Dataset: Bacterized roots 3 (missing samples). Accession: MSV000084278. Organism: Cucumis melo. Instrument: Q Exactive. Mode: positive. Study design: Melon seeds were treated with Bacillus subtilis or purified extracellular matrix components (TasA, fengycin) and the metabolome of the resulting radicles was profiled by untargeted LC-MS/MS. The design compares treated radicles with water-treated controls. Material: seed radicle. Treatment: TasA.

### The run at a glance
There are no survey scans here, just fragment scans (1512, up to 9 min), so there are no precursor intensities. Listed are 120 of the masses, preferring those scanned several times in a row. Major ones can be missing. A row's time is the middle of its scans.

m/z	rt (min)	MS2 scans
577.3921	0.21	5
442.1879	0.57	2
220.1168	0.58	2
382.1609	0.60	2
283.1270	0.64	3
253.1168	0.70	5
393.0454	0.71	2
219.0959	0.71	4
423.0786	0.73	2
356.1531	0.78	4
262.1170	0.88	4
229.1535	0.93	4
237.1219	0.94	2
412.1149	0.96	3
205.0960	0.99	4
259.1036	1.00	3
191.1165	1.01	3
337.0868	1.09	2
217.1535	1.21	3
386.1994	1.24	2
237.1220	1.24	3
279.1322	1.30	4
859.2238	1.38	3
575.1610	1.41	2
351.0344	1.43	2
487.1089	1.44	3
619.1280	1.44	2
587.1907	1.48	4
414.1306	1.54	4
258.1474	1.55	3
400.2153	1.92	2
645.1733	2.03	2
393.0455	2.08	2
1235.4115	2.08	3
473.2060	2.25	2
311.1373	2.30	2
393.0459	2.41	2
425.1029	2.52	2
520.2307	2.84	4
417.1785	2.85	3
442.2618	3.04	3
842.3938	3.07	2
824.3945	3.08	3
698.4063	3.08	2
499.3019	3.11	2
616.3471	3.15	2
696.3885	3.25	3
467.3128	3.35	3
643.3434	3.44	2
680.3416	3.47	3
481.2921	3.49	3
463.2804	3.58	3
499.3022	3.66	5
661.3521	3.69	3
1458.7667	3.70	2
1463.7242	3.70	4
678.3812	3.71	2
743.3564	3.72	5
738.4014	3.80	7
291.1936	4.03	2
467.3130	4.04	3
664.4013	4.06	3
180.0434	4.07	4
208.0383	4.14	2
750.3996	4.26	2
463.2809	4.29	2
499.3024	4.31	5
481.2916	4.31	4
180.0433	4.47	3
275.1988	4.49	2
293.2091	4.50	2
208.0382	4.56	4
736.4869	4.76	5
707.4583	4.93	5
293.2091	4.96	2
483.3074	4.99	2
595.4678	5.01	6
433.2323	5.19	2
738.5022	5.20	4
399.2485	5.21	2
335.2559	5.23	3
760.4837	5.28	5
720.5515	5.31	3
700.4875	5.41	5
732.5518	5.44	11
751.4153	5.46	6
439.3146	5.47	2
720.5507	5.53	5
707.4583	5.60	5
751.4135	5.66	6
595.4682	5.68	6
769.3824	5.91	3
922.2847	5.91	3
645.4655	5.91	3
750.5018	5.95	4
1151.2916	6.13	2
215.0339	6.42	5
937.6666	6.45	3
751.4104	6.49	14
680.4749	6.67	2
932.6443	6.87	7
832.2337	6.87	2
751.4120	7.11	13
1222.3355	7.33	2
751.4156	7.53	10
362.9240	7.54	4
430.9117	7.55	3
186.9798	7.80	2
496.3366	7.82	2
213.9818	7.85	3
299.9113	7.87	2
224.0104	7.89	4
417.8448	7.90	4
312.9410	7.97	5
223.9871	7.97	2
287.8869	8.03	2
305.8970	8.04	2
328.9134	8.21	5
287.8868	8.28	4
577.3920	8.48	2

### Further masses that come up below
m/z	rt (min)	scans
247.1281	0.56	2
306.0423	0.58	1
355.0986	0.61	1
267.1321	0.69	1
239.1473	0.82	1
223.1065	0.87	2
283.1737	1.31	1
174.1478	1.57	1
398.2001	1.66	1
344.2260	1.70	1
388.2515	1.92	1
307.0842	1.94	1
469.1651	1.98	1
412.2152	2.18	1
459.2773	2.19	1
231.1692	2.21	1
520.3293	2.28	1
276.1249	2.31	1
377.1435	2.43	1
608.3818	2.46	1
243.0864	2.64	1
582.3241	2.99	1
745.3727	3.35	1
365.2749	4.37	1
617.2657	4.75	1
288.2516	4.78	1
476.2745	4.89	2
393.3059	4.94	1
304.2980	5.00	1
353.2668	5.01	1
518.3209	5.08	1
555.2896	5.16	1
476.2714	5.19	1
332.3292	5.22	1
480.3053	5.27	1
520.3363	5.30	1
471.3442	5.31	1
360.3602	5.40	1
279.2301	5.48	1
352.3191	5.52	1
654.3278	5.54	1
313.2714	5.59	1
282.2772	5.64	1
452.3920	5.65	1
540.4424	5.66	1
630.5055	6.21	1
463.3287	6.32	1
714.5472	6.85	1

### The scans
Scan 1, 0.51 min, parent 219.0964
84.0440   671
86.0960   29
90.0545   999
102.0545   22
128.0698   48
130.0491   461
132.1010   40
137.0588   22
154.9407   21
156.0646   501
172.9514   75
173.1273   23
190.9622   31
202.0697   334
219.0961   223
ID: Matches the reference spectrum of Gamma-Glutamylalanine. Formula C8H14N2O5, ion [M+H]+, structure CC(NC(=O)CCC(N)C(=O)O)C(=O)O.
Annotated peaks:
- 84.0440 C4H6NO+
- 90.0545 C3H8NO2+
- 102.0545 C4H8NO2+ from *CCC(N)C(=O)O
- 128.0698 C6H10NO2+
- 130.0491 C5H8NO3+
- 156.0646 C7H10NO3+
- 202.0697 C8H12NO5+
- 219.0961 C8H15N2O5+ (precursor)

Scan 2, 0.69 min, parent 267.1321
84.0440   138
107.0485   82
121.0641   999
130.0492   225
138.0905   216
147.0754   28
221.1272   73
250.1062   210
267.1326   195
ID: Likely gamma-glutamyltyramine, NC(CCC(=O)NCCc1ccc(O)cc1)C(=O)O (C13H18N2O4, [M+H]+).
Annotated peaks:
- 84.0440 C4H6NO+
- 107.0485 C7H7O+ hydroxybenzyl
- 121.0641 C8H9O+ from *CCc1ccc(O)cc1
- 130.0492 C5H8NO3+ from *C(=O)CCC(N)C(=O)O
- 138.0905 C8H12NO+ from *NCCc1ccc(O)cc1
- 221.1272 C12H17N2O2+
- 250.1062 C13H16NO4+
- 267.1326 C13H19N2O4+ (precursor)
Chance of each structure for C13H18N2O4 [M+H]+:
- gamma-glutamyltyramine, NC(CCC(=O)NCCc1ccc(O)cc1)C(=O)O 0.71
- NC(=O)CCC(NCCc1ccc(O)cc1)C(=O)O 0.03
- other 0.26

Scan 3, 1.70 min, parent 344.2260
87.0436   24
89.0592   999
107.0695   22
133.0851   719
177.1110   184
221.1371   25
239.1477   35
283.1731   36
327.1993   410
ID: Best structure, with high confidence: heptaethylene glycol, OCCOCCOCCOCCOCCOCCOCCO (C14H30O8, [M+NH4]+).
Annotated peaks:
- 89.0592 C4H9O2+ from *CCOCCO
- 133.0851 C6H13O3+ from *CCOCCOCCO
- 177.1110 C8H17O4+ from *CCOCCOCCOCCO
- 327.1993 C14H31O8+
Chance of each structure for C14H30O8 [M+NH4]+:
- heptaethylene glycol, OCCOCCOCCOCCOCCOCCOCCO 0.96
- other 0.04

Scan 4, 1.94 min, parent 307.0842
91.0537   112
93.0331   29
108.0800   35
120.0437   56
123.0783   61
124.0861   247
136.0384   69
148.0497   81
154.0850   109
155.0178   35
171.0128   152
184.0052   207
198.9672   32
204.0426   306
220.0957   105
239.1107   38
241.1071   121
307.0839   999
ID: Tentatively Cc1cc(C)nc(NS(=O)(=O)c2ccc(NC=O)cc2)n1 (C13H14N4O3S, [M+H]+).
Annotated peaks:
- 91.0537 C7H7+
- 93.0331 C6H5O+
- 108.0800 C7H10N+
- 120.0437 C7H6NO+
- 123.0783 C6H9N3+•
- 124.0861 C6H10N3+
- 136.0384 C7H6NO2+
- 148.0497 C7H6N3O+
- 154.0850 C8H12NO2+
- 184.0052 C7H6NO3S+
- 204.0426 C6H10N3O3S+
- 220.0957 C12H14NO3+
- 241.1071 C13H13N4O+
- 307.0839 C13H15N4O3S+ (precursor)
Chance of each structure for C13H14N4O3S [M+H]+:
- Cc1cc(C)nc(NS(=O)(=O)c2ccc(NC=O)cc2)n1 0.69
- other 0.31

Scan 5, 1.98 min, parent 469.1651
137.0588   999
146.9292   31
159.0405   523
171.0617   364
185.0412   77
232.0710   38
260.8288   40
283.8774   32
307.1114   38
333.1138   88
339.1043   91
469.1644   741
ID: Likely CCC(C)(O)C(O)C(=O)OCc1ccc(OC2OC(CO)C(O)C(O)C2O)c(OC)c1 or a close isomer (C20H30O11, [M+Na]+). Likely class: Organooxygen compounds.
Annotated peaks:
- 137.0588 C8H9O2+
- 159.0405 C8H8NaO2+
- 171.0617 C6H12NaO4+
- 185.0412 C6H10NaO5+
- 333.1138 C12H22NaO9+
- 339.1043 C16H19O8+
- 469.1644 C20H30NaO11+ (precursor)
Chance of each structure for C20H30O11 [M+Na]+:
- CCC(C)(O)C(O)C(=O)OCc1ccc(OC2OC(CO)C(O)C(O)C2O)c(OC)c1 0.23
- other 0.77

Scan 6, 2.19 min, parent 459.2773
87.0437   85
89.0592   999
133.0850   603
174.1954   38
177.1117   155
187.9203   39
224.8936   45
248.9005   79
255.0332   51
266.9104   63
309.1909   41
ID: Likely decaethylene glycol, OCCOCCOCCOCCOCCOCCOCCOCCOCCOCCO (C20H42O11, [M+H]+). Likely class: Organooxygen compounds.
Annotated peaks:
- 87.0437 C4H7O2+
- 89.0592 C4H9O2+ from *CCOCCO
- 133.0850 C6H13O3+ from *CCOCCOCCO
- 177.1117 C8H17O4+ from *CCOCCOCCOCCO
Chance of each structure for C20H42O11 [M+H]+:
- decaethylene glycol, OCCOCCOCCOCCOCCOCCOCCOCCOCCOCCO 0.90
- other 0.10

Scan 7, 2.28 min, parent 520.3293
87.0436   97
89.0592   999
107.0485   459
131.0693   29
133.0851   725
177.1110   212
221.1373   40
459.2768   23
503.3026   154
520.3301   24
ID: [M+NH4]+ of C22H46O12. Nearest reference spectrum undecaethylene glycol, OCCOCCOCCOCCOCCOCCOCCOCCOCCOCCOCCO; the fit is partial, so an isomer is as likely.
Annotated peaks:
- 87.0436 C4H7O2+
- 89.0592 C4H9O2+
- 131.0693 C6H11O3+
- 133.0851 C6H13O3+
- 177.1110 C8H17O4+
- 221.1373 C10H21O5+
- 503.3026 C22H47O12+
- 520.3301 C22H50NO12+ (precursor)

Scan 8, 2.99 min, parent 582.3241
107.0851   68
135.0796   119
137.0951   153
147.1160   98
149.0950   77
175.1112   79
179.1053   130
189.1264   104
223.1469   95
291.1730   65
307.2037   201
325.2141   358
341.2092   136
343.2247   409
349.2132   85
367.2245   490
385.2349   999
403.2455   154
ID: [M+NH4]+ of C30H44O10; a weak lead is CC(=O)C1C(O)CC2(C)C3CC=C4C(CC(OC5OC(CO)C(O)C(O)C5O)C(=O)C4(C)C)C3(C)C(=O)CC12C or something close to it. Likely class: Steroids and steroid derivatives.
Annotated peaks:
- 107.0851 C8H11+
- 135.0796 C9H11O+
- 137.0951 C9H13O+
- 147.1160 C11H15+
- 149.0950 C10H13O+
- 175.1112 C12H15O+
- 179.1053 C11H15O2+
- 189.1264 C13H17O+
- 223.1469 C17H19+
- 291.1730 C21H23O+
- 307.2037 C22H27O+
- 325.2141 C22H29O2+
- 341.2092 C22H29O3+
- 343.2247 C22H31O3+
- 385.2349 C24H33O4+
- 403.2455 C24H35O5+
Chance of each structure for C30H44O10 [M+NH4]+:
- CC(=O)C1C(O)CC2(C)C3CC=C4C(CC(OC5OC(CO)C(O)C(O)C5O)C(=O)C4(C)C)C3(C)C(=O)CC12C 0.39
- other 0.61

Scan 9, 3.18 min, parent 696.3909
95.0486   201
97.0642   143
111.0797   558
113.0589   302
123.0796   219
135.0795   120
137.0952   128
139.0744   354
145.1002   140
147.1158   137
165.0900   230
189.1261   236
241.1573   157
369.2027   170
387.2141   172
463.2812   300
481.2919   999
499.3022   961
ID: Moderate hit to arvenin III, CC(C)(O)C=CC(=O)C(C)(O)C1C(O)CC2(C)C3CC=C4C(CC(OC5OC(CO)C(O)C(O)C5O)C(=O)C4(C)C)C3(C)C(=O)CC12C; C36H54O12 as [M+NH4]+. The formula is firmer than the structure. Compound class: Lipids and lipid-like molecules > Steroids and steroid derivatives.
Annotated peaks:
- 95.0486 C6H7O+
- 97.0642 C6H9O+
- 111.0797 C7H11O+
- 113.0589 C6H9O2+
- 123.0796 C8H11O+
- 135.0795 C9H11O+
- 137.0952 C9H13O+
- 139.0744 C8H11O2+
- 145.1002 C11H13+
- 147.1158 C11H15+
- 189.1261 C13H17O+
- 241.1573 C17H21O+
- 369.2027 C23H29O4+
- 387.2141 C23H31O5+
- 499.3022 C30H43O6+

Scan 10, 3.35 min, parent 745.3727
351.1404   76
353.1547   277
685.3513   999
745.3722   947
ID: [M+Na]+ of C38H58O13; a weak lead is CC(=O)OC(C)(C)C=CC(=O)C(C)(O)C1C(O)CC2(C)C3CC=C4C(CC(OC5OC(CO)C(O)C(O)C5O)C(O)C4(C)C)C3(C)C(=O)CC12C or something close to it. Likely class: Steroids and steroid derivatives.
Annotated peaks:
- 353.1547 C16H26NaO7+
- 685.3513 C36H54NaO11+
- 745.3722 C38H58NaO13+ (precursor)
Chance of each structure for C38H58O13 [M+Na]+:
- CC(=O)OC(C)(C)C=CC(=O)C(C)(O)C1C(O)CC2(C)C3CC=C4C(CC(OC5OC(CO)C(O)C(O)C5O)C(O)C4(C)C)C3(C)C(=O)CC12C 0.37
- CC(=O)OC(C)(C)C=CC(=O)C(C)(O)C1C(O)CC2(C)C3CC=C4C(CC(O)C(OC5OC(CO)C(O)C(O)C5O)C4(C)C)C3(C)C(=O)CC12C (in silico) 0.04
- other 0.59

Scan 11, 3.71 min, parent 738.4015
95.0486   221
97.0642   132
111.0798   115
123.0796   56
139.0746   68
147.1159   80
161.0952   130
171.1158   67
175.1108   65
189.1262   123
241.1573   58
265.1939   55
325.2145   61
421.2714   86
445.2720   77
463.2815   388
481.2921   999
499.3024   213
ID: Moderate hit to Cucurbitacin B 2-O-beta-D-glucoside, C1(OC2OC(CO)C(O)C(O)C2O)CC2C(=CCC3C2(C)C(=O)CC2(C)C(C(C)(O)C(=O)C=CC(C)(C)OC(C)=O)C(O)CC32C)C(C)(C)C1=O; C38H56O13 as [M+NH4]+. The formula is firmer than the structure.
Annotated peaks:
- 95.0486 C6H7O+
- 97.0642 C6H9O+
- 111.0798 C7H11O+
- 139.0746 C8H11O2+
- 161.0952 C11H13O+
- 175.1108 C12H15O+
- 189.1262 C13H17O+
- 241.1573 C17H21O+
- 265.1939 C20H25+
- 325.2145 C22H29O2+
- 421.2714 C28H37O3+
- 481.2921 C30H41O5+
- 499.3024 C30H43O6+

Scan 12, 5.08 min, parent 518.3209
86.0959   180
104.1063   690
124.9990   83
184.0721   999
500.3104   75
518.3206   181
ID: Fragments are those of a lysophosphatidylcholine. Mass fits LPC 18:3, C26H48NO7P, as [M+H]+.
Annotated peaks:
- 86.0959 C5H12N+
- 104.1063 C5H14NO+
- 124.9990 C2H6O4P+
- 184.0721 C5H15NO4P+
- 500.3104 C26H47NO6P+
- 518.3206 C26H49NO7P+ (precursor)

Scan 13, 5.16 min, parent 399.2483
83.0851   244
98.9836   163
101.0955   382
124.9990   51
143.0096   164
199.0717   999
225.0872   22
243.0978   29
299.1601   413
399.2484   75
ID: Level 2: Tri(butoxyethyl)phosphate | C18H39O7P | [M+H]+ | CCCCOCCOP(=O)(OCCOCCCC)OCCOCCCC A positional isomer or stereoisomer could give the same spectrum. Belongs to Organic phosphoric acids and derivatives.
Annotated peaks:
- 83.0851 C6H11+
- 98.9836 H4O4P+
- 101.0955 C6H13O+ from *CCOCCCC
- 124.9990 C2H6O4P+
- 143.0096 C2H8O5P+
- 199.0717 C6H16O5P+
- 225.0872 C8H18O5P+
- 243.0978 C8H20O6P+
- 299.1601 C12H28O6P+ from *OP(=O)(OCCOCCCC)OCCOCCCC
- 399.2484 C18H40O7P+ (precursor)

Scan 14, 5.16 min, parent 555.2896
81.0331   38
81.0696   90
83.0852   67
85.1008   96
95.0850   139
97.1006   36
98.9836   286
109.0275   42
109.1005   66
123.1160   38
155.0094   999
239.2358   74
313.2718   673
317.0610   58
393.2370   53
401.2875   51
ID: Likely the lipid LPI 16:0 (C25H49O12P, [M+H-H2O]+).
Annotated peaks:
- 81.0696 C6H9+
- 83.0852 C6H11+
- 85.1008 C6H13+
- 95.0850 C7H11+
- 98.9836 H4O4P+
- 109.0275 C6H5O2+
- 109.1005 C8H13+
- 155.0094 C3H8O5P+
- 239.2358 C16H31O+
- 313.2718 C19H37O3+
- 317.0610 C9H18O10P+
- 393.2370 C19H38O6P+
- 401.2875 C22H41O6+

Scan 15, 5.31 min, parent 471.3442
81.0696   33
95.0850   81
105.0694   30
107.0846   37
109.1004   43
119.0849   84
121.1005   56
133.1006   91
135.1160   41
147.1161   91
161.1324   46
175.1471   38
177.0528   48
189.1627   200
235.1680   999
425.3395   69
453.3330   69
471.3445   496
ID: C30H46O4, [M+H]+: enoxolone or an isomer (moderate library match). CC1(C(=O)O)CCC2(C)CCC3(C)C(=CC(=O)C4C5(C)CCC(O)C(C)(C)C5CCC43C)C2C1 The spectrum does not separate it from CC1(C(=O)O)CCC2(C)CCC3(C)C(=C2C1)CC(=O)C1C2(C)CCC(O)C(C)(C)C2CCC13C. (Lipids and lipid-like molecules > Prenol lipids).
Annotated peaks:
- 81.0696 C6H9+
- 95.0850 C7H11+
- 107.0846 C8H11+
- 109.1004 C8H13+
- 119.0849 C9H11+
- 121.1005 C9H13+
- 133.1006 C10H13+
- 135.1160 C10H15+
- 147.1161 C11H15+
- 161.1324 C12H17+
- 175.1471 C13H19+
- 189.1627 C14H21+
- 235.1680 C15H23O2+
- 425.3395 C29H45O2+
- 453.3330 C30H45O3+
- 471.3445 C30H47O4+ (precursor)

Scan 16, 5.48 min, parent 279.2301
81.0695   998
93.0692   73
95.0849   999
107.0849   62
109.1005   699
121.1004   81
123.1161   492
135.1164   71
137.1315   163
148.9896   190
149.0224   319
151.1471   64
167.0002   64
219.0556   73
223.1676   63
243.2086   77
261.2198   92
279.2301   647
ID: Likely the lipid FA 18:3 (C18H30O2, [M+H]+).
Annotated peaks:
- 81.0695 C6H9+
- 93.0692 C7H9+
- 95.0849 C7H11+
- 107.0849 C8H11+
- 109.1005 C8H13+
- 121.1004 C9H13+
- 123.1161 C9H15+
- 135.1164 C10H15+
- 137.1315 C10H17+
- 151.1471 C11H19+
- 223.1676 C14H23O2+
- 243.2086 C18H27+
- 261.2198 C18H29O+
- 279.2301 C18H31O2+ (precursor)

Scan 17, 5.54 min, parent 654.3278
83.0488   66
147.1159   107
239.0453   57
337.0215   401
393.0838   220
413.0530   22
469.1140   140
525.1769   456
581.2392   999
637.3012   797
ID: Tentatively CC(C)(C)c1ccc(OP2(=O)OCC3(CO2)COP(=O)(Oc2ccc(C(C)(C)C)cc2C(C)(C)C)OC3)c(C(C)(C)C)c1 (C33H50O8P2, [M+NH4]+). Likely class: Organic phosphoric acids and derivatives.
Annotated peaks:
- 83.0488 C5H7O+
- 147.1159 C11H15+
- 239.0453 C11H12O4P+
- 337.0215 C11H15O8P2+
- 393.0838 C15H23O8P2+
- 469.1140 C21H27O8P2+
- 525.1769 C25H35O8P2+
- 581.2392 C29H43O8P2+
- 637.3012 C33H51O8P2+
Chance of each structure for C33H50O8P2 [M+NH4]+:
- CC(C)(C)c1ccc(OP2(=O)OCC3(CO2)COP(=O)(Oc2ccc(C(C)(C)C)cc2C(C)(C)C)OC3)c(C(C)(C)C)c1 0.66
- other 0.34

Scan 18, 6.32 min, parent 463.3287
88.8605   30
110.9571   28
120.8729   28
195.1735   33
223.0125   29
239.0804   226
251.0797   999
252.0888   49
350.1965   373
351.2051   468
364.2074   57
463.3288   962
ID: [M+H]+ of C30H42N2O2; a weak lead is 1,4-bis(octylamino)anthracene-9,10-dione, CCCCCCCCNc1ccc(NCCCCCCCC)c2c1C(=O)c1ccccc1C2=O or something close to it. Likely class: Anthracenes.
Annotated peaks:
- 239.0804 C14H11N2O2+
- 251.0797 C15H11N2O2+
- 350.1965 C22H26N2O2+•
- 351.2051 C22H27N2O2+
- 463.3288 C30H43N2O2+ (precursor)
Chance of each structure for C30H42N2O2 [M+H]+:
- 1,4-bis(octylamino)anthracene-9,10-dione, CCCCCCCCNc1ccc(NCCCCCCCC)c2c1C(=O)c1ccccc1C2=O 0.26
- 1,4-bis(2-ethylhexylamino)anthracene-9,10-dione, CCCCC(CC)CNc1ccc(NCC(CC)CCCC)c2c1C(=O)c1ccccc1C2=O 0.26
- other 0.48

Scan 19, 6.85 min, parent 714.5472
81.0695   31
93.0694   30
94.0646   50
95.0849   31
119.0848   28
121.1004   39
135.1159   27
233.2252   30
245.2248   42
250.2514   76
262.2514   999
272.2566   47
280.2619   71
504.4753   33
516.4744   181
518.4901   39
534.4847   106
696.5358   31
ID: Tentatively the lipid HexCer 34:2;O3 (C40H75NO9, [M+H]+).
Annotated peaks:
- 94.0646 C6H8N+
- 245.2248 C18H29+
- 250.2514 C17H32N+
- 262.2514 C18H32N+
- 272.2566 C16H34NO2+
- 280.2619 C18H34NO+
- 516.4744 C34H62NO2+
- 534.4847 C34H64NO3+

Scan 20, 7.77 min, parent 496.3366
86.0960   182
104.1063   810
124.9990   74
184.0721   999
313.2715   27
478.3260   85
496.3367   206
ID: LPC 16:0, C24H50NO7P, [M+H]+; lysophosphatidylcholine by its class-specific fragments.
Annotated peaks:
- 86.0960 C5H12N+
- 104.1063 C5H14NO+
- 124.9990 C2H6O4P+
- 184.0721 C5H15NO4P+
- 478.3260 C24H49NO6P+
- 496.3367 C24H51NO7P+ (precursor)

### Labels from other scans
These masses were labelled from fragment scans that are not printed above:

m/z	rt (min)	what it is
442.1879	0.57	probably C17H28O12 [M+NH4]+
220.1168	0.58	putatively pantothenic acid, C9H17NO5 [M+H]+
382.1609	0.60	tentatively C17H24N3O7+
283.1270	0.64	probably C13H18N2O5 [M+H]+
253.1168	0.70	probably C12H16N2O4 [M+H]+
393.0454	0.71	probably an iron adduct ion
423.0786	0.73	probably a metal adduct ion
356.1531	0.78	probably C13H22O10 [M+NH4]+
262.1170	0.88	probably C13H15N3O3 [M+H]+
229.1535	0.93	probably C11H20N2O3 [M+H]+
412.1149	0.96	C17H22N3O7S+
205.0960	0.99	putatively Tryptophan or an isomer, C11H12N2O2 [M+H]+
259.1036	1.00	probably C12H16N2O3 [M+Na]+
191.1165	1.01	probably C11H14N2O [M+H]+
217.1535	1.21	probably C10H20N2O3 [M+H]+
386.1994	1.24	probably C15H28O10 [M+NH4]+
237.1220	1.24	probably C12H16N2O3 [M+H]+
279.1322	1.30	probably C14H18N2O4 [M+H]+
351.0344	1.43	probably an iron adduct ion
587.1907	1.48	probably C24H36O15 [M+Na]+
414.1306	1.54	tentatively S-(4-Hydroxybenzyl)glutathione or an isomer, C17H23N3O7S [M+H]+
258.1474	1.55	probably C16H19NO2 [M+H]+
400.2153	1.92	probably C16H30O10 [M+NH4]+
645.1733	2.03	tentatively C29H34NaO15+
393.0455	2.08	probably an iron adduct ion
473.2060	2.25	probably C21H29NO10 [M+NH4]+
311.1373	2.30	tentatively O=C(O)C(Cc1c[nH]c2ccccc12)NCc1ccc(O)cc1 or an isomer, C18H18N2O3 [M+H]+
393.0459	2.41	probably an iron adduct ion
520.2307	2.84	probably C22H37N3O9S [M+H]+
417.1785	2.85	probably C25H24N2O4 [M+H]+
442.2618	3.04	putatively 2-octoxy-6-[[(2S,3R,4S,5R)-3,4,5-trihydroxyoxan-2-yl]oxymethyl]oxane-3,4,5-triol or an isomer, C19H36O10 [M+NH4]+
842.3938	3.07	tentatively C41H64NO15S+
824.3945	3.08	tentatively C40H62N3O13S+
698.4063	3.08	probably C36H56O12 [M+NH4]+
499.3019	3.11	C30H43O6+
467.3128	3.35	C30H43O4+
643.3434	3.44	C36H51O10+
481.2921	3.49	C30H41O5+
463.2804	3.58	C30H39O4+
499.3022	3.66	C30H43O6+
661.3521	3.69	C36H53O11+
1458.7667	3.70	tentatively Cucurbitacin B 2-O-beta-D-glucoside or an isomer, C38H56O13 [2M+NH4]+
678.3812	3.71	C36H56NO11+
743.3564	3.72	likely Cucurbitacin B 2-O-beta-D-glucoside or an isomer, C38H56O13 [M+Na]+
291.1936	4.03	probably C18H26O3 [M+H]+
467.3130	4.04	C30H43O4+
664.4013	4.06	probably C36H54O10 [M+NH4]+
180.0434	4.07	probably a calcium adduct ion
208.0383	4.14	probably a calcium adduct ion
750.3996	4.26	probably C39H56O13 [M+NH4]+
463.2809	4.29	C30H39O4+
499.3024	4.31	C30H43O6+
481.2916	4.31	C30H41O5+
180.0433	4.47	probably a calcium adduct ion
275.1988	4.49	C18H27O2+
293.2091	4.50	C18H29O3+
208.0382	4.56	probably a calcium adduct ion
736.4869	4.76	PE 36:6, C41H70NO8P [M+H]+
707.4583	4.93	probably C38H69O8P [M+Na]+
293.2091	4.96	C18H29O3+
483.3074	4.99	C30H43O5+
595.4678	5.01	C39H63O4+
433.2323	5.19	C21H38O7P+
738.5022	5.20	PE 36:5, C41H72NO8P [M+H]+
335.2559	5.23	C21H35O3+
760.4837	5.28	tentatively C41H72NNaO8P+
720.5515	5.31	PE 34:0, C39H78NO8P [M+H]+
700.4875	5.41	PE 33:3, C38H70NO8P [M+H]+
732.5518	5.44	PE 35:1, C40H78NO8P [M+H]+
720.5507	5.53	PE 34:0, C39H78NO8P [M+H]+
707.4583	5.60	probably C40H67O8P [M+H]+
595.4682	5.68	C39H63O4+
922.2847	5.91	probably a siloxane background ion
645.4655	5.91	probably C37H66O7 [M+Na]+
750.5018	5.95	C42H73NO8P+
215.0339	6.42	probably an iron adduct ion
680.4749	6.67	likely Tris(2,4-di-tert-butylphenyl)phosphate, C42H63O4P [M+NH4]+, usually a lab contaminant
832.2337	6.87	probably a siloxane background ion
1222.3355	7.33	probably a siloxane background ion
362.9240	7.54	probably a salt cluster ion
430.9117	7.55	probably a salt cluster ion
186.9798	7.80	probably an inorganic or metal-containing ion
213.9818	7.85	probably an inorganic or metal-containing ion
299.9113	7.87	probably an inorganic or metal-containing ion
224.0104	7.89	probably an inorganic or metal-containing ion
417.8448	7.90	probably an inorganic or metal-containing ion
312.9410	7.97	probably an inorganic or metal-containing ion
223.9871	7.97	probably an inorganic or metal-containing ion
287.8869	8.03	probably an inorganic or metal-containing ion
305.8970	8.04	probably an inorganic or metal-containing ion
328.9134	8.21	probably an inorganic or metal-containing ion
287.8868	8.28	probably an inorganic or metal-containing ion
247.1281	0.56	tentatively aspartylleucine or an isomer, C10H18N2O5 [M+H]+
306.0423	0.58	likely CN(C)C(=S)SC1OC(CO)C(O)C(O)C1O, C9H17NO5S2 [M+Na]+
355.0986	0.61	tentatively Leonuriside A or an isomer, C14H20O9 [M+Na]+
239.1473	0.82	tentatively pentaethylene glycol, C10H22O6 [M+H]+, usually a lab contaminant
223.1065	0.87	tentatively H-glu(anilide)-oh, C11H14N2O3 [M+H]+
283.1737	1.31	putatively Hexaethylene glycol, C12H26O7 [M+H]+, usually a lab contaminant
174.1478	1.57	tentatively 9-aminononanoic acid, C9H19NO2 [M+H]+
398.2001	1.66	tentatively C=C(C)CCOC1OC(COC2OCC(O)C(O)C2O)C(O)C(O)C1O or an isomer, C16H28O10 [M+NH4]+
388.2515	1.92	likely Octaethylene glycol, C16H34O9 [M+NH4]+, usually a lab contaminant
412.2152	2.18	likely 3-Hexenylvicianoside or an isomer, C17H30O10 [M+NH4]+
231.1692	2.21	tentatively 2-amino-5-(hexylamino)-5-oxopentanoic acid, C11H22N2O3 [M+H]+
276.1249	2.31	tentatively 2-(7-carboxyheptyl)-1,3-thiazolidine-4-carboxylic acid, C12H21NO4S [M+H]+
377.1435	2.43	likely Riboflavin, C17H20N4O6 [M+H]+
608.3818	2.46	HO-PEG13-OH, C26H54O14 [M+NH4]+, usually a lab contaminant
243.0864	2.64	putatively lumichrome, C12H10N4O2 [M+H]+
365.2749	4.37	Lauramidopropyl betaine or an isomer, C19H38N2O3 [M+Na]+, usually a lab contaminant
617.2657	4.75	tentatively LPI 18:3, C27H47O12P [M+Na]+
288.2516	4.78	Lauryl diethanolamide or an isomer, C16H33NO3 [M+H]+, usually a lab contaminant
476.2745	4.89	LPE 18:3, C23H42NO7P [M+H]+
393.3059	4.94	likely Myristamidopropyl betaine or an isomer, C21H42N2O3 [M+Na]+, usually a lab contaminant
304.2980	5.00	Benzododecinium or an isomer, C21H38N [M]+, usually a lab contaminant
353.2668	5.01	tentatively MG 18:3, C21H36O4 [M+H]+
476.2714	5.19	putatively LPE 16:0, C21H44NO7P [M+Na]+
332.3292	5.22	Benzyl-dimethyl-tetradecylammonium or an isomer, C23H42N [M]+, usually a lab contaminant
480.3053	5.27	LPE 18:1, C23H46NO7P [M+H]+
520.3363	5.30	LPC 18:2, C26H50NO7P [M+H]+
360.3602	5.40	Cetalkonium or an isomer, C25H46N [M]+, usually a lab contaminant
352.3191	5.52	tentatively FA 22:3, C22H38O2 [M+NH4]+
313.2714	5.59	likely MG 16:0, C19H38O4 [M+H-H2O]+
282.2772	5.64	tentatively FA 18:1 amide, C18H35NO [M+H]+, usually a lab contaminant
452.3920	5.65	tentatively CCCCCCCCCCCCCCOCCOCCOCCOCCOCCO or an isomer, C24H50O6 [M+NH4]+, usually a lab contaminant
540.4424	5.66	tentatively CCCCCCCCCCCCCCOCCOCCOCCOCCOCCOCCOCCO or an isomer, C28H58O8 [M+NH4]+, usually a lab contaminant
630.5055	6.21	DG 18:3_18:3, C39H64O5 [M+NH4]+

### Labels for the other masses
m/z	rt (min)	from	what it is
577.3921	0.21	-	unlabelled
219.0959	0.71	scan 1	putatively Gamma-Glutamylalanine, C8H14N2O5 [M+H]+
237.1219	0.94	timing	probably [M+H]+ of the molecule that gives 259.1036 (C12H16N2O3)
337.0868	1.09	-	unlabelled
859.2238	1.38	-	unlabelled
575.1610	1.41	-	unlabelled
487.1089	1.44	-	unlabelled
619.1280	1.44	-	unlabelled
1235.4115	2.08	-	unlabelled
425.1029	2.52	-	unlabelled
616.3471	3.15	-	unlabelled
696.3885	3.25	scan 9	tentatively arvenin III or an isomer, C36H54O12 [M+NH4]+
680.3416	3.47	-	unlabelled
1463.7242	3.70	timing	probably [2M+Na]+ of the molecule that gives 743.3564 (likely Cucurbitacin B 2-O-beta-D-glucoside or an isomer)
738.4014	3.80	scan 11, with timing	probably [M+NH4]+ of the molecule that gives 743.3564 (likely Cucurbitacin B 2-O-beta-D-glucoside or an isomer)
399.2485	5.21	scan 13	putatively Tri(butoxyethyl)phosphate, C18H39O7P [M+H]+, usually a lab contaminant
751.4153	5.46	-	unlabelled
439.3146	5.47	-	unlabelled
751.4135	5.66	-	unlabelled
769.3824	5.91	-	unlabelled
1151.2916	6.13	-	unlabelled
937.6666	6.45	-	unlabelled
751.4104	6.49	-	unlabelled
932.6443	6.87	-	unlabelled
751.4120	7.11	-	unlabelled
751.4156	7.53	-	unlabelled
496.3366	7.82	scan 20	LPC 16:0, C24H50NO7P [M+H]+
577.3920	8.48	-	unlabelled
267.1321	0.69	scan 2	likely gamma-glutamyltyramine, C13H18N2O4 [M+H]+
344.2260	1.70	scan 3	heptaethylene glycol, C14H30O8 [M+NH4]+, usually a lab contaminant
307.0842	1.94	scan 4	tentatively Cc1cc(C)nc(NS(=O)(=O)c2ccc(NC=O)cc2)n1, C13H14N4O3S [M+H]+
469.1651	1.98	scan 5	likely CCC(C)(O)C(O)C(=O)OCc1ccc(OC2OC(CO)C(O)C(O)C2O)c(OC)c1 or an isomer, C20H30O11 [M+Na]+
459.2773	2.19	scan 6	likely decaethylene glycol, C20H42O11 [M+H]+, usually a lab contaminant
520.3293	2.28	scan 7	tentatively undecaethylene glycol or an isomer, C22H46O12 [M+NH4]+, usually a lab contaminant
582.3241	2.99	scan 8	tentatively CC(=O)C1C(O)CC2(C)C3CC=C4C(CC(OC5OC(CO)C(O)C(O)C5O)C(=O)C4(C)C)C3(C)C(=O)CC12C or an isomer, C30H44O10 [M+NH4]+
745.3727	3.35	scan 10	tentatively CC(=O)OC(C)(C)C=CC(=O)C(C)(O)C1C(O)CC2(C)C3CC=C4C(CC(OC5OC(CO)C(O)C(O)C5O)C(O)C4(C)C)C3(C)C(=O)CC12C or an isomer, C38H58O13 [M+Na]+
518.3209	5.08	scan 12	LPC 18:3, C26H48NO7P [M+H]+
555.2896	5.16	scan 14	likely LPI 16:0, C25H49O12P [M+H-H2O]+
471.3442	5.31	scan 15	tentatively enoxolone or an isomer, C30H46O4 [M+H]+
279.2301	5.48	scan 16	likely FA 18:3, C18H30O2 [M+H]+
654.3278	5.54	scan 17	tentatively CC(C)(C)c1ccc(OP2(=O)OCC3(CO2)COP(=O)(Oc2ccc(C(C)(C)C)cc2C(C)(C)C)OC3)c(C(C)(C)C)c1, C33H50O8P2 [M+NH4]+, usually a lab contaminant
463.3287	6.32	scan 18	tentatively 1,4-bis(octylamino)anthracene-9,10-dione or an isomer, C30H42N2O2 [M+H]+, usually a lab contaminant
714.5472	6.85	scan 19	tentatively HexCer 34:2;O3, C40H75NO9 [M+H]+

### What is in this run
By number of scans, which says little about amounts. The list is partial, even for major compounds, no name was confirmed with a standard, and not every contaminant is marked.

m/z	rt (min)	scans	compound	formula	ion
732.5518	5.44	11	PE 35:1	C40H78NO8P	[M+H]+
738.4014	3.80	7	likely Cucurbitacin B 2-O-beta-D-glucoside or an isomer	C38H56O13	probably [M+NH4]+
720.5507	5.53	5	PE 34:0	C39H78NO8P	[M+H]+
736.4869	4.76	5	PE 36:6	C41H70NO8P	[M+H]+
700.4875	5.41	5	PE 33:3	C38H70NO8P	[M+H]+
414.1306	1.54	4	tentatively S-(4-Hydroxybenzyl)glutathione or an isomer	C17H23N3O7S	[M+H]+
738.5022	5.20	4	PE 36:5	C41H72NO8P	[M+H]+
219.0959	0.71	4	putatively Gamma-Glutamylalanine	C8H14N2O5	[M+H]+
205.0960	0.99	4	putatively Tryptophan or an isomer	C11H12N2O2	[M+H]+
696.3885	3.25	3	tentatively arvenin III or an isomer	C36H54O12	[M+NH4]+
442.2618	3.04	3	putatively 2-octoxy-6-[[(2S,3R,4S,5R)-3,4,5-trihydroxyoxan-2-yl]oxymethyl]oxane-3,4,5-triol or an isomer	C19H36O10	[M+NH4]+
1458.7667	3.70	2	tentatively Cucurbitacin B 2-O-beta-D-glucoside or an isomer	C38H56O13	[2M+NH4]+
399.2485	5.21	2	putatively Tri(butoxyethyl)phosphate, usually a lab contaminant	C18H39O7P	[M+H]+
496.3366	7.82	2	LPC 16:0	C24H50NO7P	[M+H]+
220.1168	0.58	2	putatively pantothenic acid	C9H17NO5	[M+H]+
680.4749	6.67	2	likely Tris(2,4-di-tert-butylphenyl)phosphate, usually a lab contaminant	C42H63O4P	[M+NH4]+
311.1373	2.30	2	tentatively O=C(O)C(Cc1c[nH]c2ccccc12)NCc1ccc(O)cc1 or an isomer	C18H18N2O3	[M+H]+
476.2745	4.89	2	LPE 18:3	C23H42NO7P	[M+H]+
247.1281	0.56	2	tentatively aspartylleucine or an isomer	C10H18N2O5	[M+H]+
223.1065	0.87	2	tentatively H-glu(anilide)-oh	C11H14N2O3	[M+H]+
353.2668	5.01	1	tentatively MG 18:3	C21H36O4	[M+H]+
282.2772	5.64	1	tentatively FA 18:1 amide, usually a lab contaminant	C18H35NO	[M+H]+
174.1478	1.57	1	tentatively 9-aminononanoic acid	C9H19NO2	[M+H]+
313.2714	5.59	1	likely MG 16:0	C19H38O4	[M+H-H2O]+
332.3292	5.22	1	Benzyl-dimethyl-tetradecylammonium or an isomer, usually a lab contaminant	C23H42N	[M]+
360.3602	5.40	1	Cetalkonium or an isomer, usually a lab contaminant	C25H46N	[M]+
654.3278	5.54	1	tentatively CC(C)(C)c1ccc(OP2(=O)OCC3(CO2)COP(=O)(Oc2ccc(C(C)(C)C)cc2C(C)(C)C)OC3)c(C(C)(C)C)c1, usually a lab contaminant	C33H50O8P2	[M+NH4]+
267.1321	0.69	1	likely gamma-glutamyltyramine	C13H18N2O4	[M+H]+
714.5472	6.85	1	tentatively HexCer 34:2;O3	C40H75NO9	[M+H]+
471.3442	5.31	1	tentatively enoxolone or an isomer	C30H46O4	[M+H]+
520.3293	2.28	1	tentatively undecaethylene glycol or an isomer, usually a lab contaminant	C22H46O12	[M+NH4]+
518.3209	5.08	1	LPC 18:3	C26H48NO7P	[M+H]+
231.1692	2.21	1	tentatively 2-amino-5-(hexylamino)-5-oxopentanoic acid	C11H22N2O3	[M+H]+
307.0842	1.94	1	tentatively Cc1cc(C)nc(NS(=O)(=O)c2ccc(NC=O)cc2)n1	C13H14N4O3S	[M+H]+
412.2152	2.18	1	likely 3-Hexenylvicianoside or an isomer	C17H30O10	[M+NH4]+
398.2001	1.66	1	tentatively C=C(C)CCOC1OC(COC2OCC(O)C(O)C2O)C(O)C(O)C1O or an isomer	C16H28O10	[M+NH4]+
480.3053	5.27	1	LPE 18:1	C23H46NO7P	[M+H]+
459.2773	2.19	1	likely decaethylene glycol, usually a lab contaminant	C20H42O11	[M+H]+
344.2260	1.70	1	heptaethylene glycol, usually a lab contaminant	C14H30O8	[M+NH4]+
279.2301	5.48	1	likely FA 18:3	C18H30O2	[M+H]+
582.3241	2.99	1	tentatively CC(=O)C1C(O)CC2(C)C3CC=C4C(CC(OC5OC(CO)C(O)C(O)C5O)C(=O)C4(C)C)C3(C)C(=O)CC12C or an isomer	C30H44O10	[M+NH4]+
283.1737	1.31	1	putatively Hexaethylene glycol, usually a lab contaminant	C12H26O7	[M+H]+
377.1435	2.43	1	likely Riboflavin	C17H20N4O6	[M+H]+
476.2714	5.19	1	putatively LPE 16:0	C21H44NO7P	[M+Na]+
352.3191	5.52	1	tentatively FA 22:3	C22H38O2	[M+NH4]+
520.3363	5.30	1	LPC 18:2	C26H50NO7P	[M+H]+
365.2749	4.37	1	Lauramidopropyl betaine or an isomer, usually a lab contaminant	C19H38N2O3	[M+Na]+
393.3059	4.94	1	likely Myristamidopropyl betaine or an isomer, usually a lab contaminant	C21H42N2O3	[M+Na]+
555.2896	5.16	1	likely LPI 16:0	C25H49O12P	[M+H-H2O]+
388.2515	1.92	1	likely Octaethylene glycol, usually a lab contaminant	C16H34O9	[M+NH4]+
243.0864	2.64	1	putatively lumichrome	C12H10N4O2	[M+H]+
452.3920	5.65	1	tentatively CCCCCCCCCCCCCCOCCOCCOCCOCCOCCO or an isomer, usually a lab contaminant	C24H50O6	[M+NH4]+
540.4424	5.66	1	tentatively CCCCCCCCCCCCCCOCCOCCOCCOCCOCCOCCOCCO or an isomer, usually a lab contaminant	C28H58O8	[M+NH4]+
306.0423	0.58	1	likely CN(C)C(=S)SC1OC(CO)C(O)C(O)C1O	C9H17NO5S2	[M+Na]+
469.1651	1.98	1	likely CCC(C)(O)C(O)C(=O)OCc1ccc(OC2OC(CO)C(O)C(O)C2O)c(OC)c1 or an isomer	C20H30O11	[M+Na]+
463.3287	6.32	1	tentatively 1,4-bis(octylamino)anthracene-9,10-dione or an isomer, usually a lab contaminant	C30H42N2O2	[M+H]+
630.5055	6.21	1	DG 18:3_18:3	C39H64O5	[M+NH4]+
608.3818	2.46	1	HO-PEG13-OH, usually a lab contaminant	C26H54O14	[M+NH4]+
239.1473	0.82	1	tentatively pentaethylene glycol, usually a lab contaminant	C10H22O6	[M+H]+
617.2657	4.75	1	tentatively LPI 18:3	C27H47O12P	[M+Na]+
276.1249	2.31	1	tentatively 2-(7-carboxyheptyl)-1,3-thiazolidine-4-carboxylic acid	C12H21NO4S	[M+H]+
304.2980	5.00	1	Benzododecinium or an isomer, usually a lab contaminant	C21H38N	[M]+
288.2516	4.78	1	Lauryl diethanolamide or an isomer, usually a lab contaminant	C16H33NO3	[M+H]+
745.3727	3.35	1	tentatively CC(=O)OC(C)(C)C=CC(=O)C(C)(O)C1C(O)CC2(C)C3CC=C4C(CC(OC5OC(CO)C(O)C(O)C5O)C(O)C4(C)C)C3(C)C(=O)CC12C or an isomer	C38H58O13	[M+Na]+
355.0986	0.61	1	tentatively Leonuriside A or an isomer	C14H20O9	[M+Na]+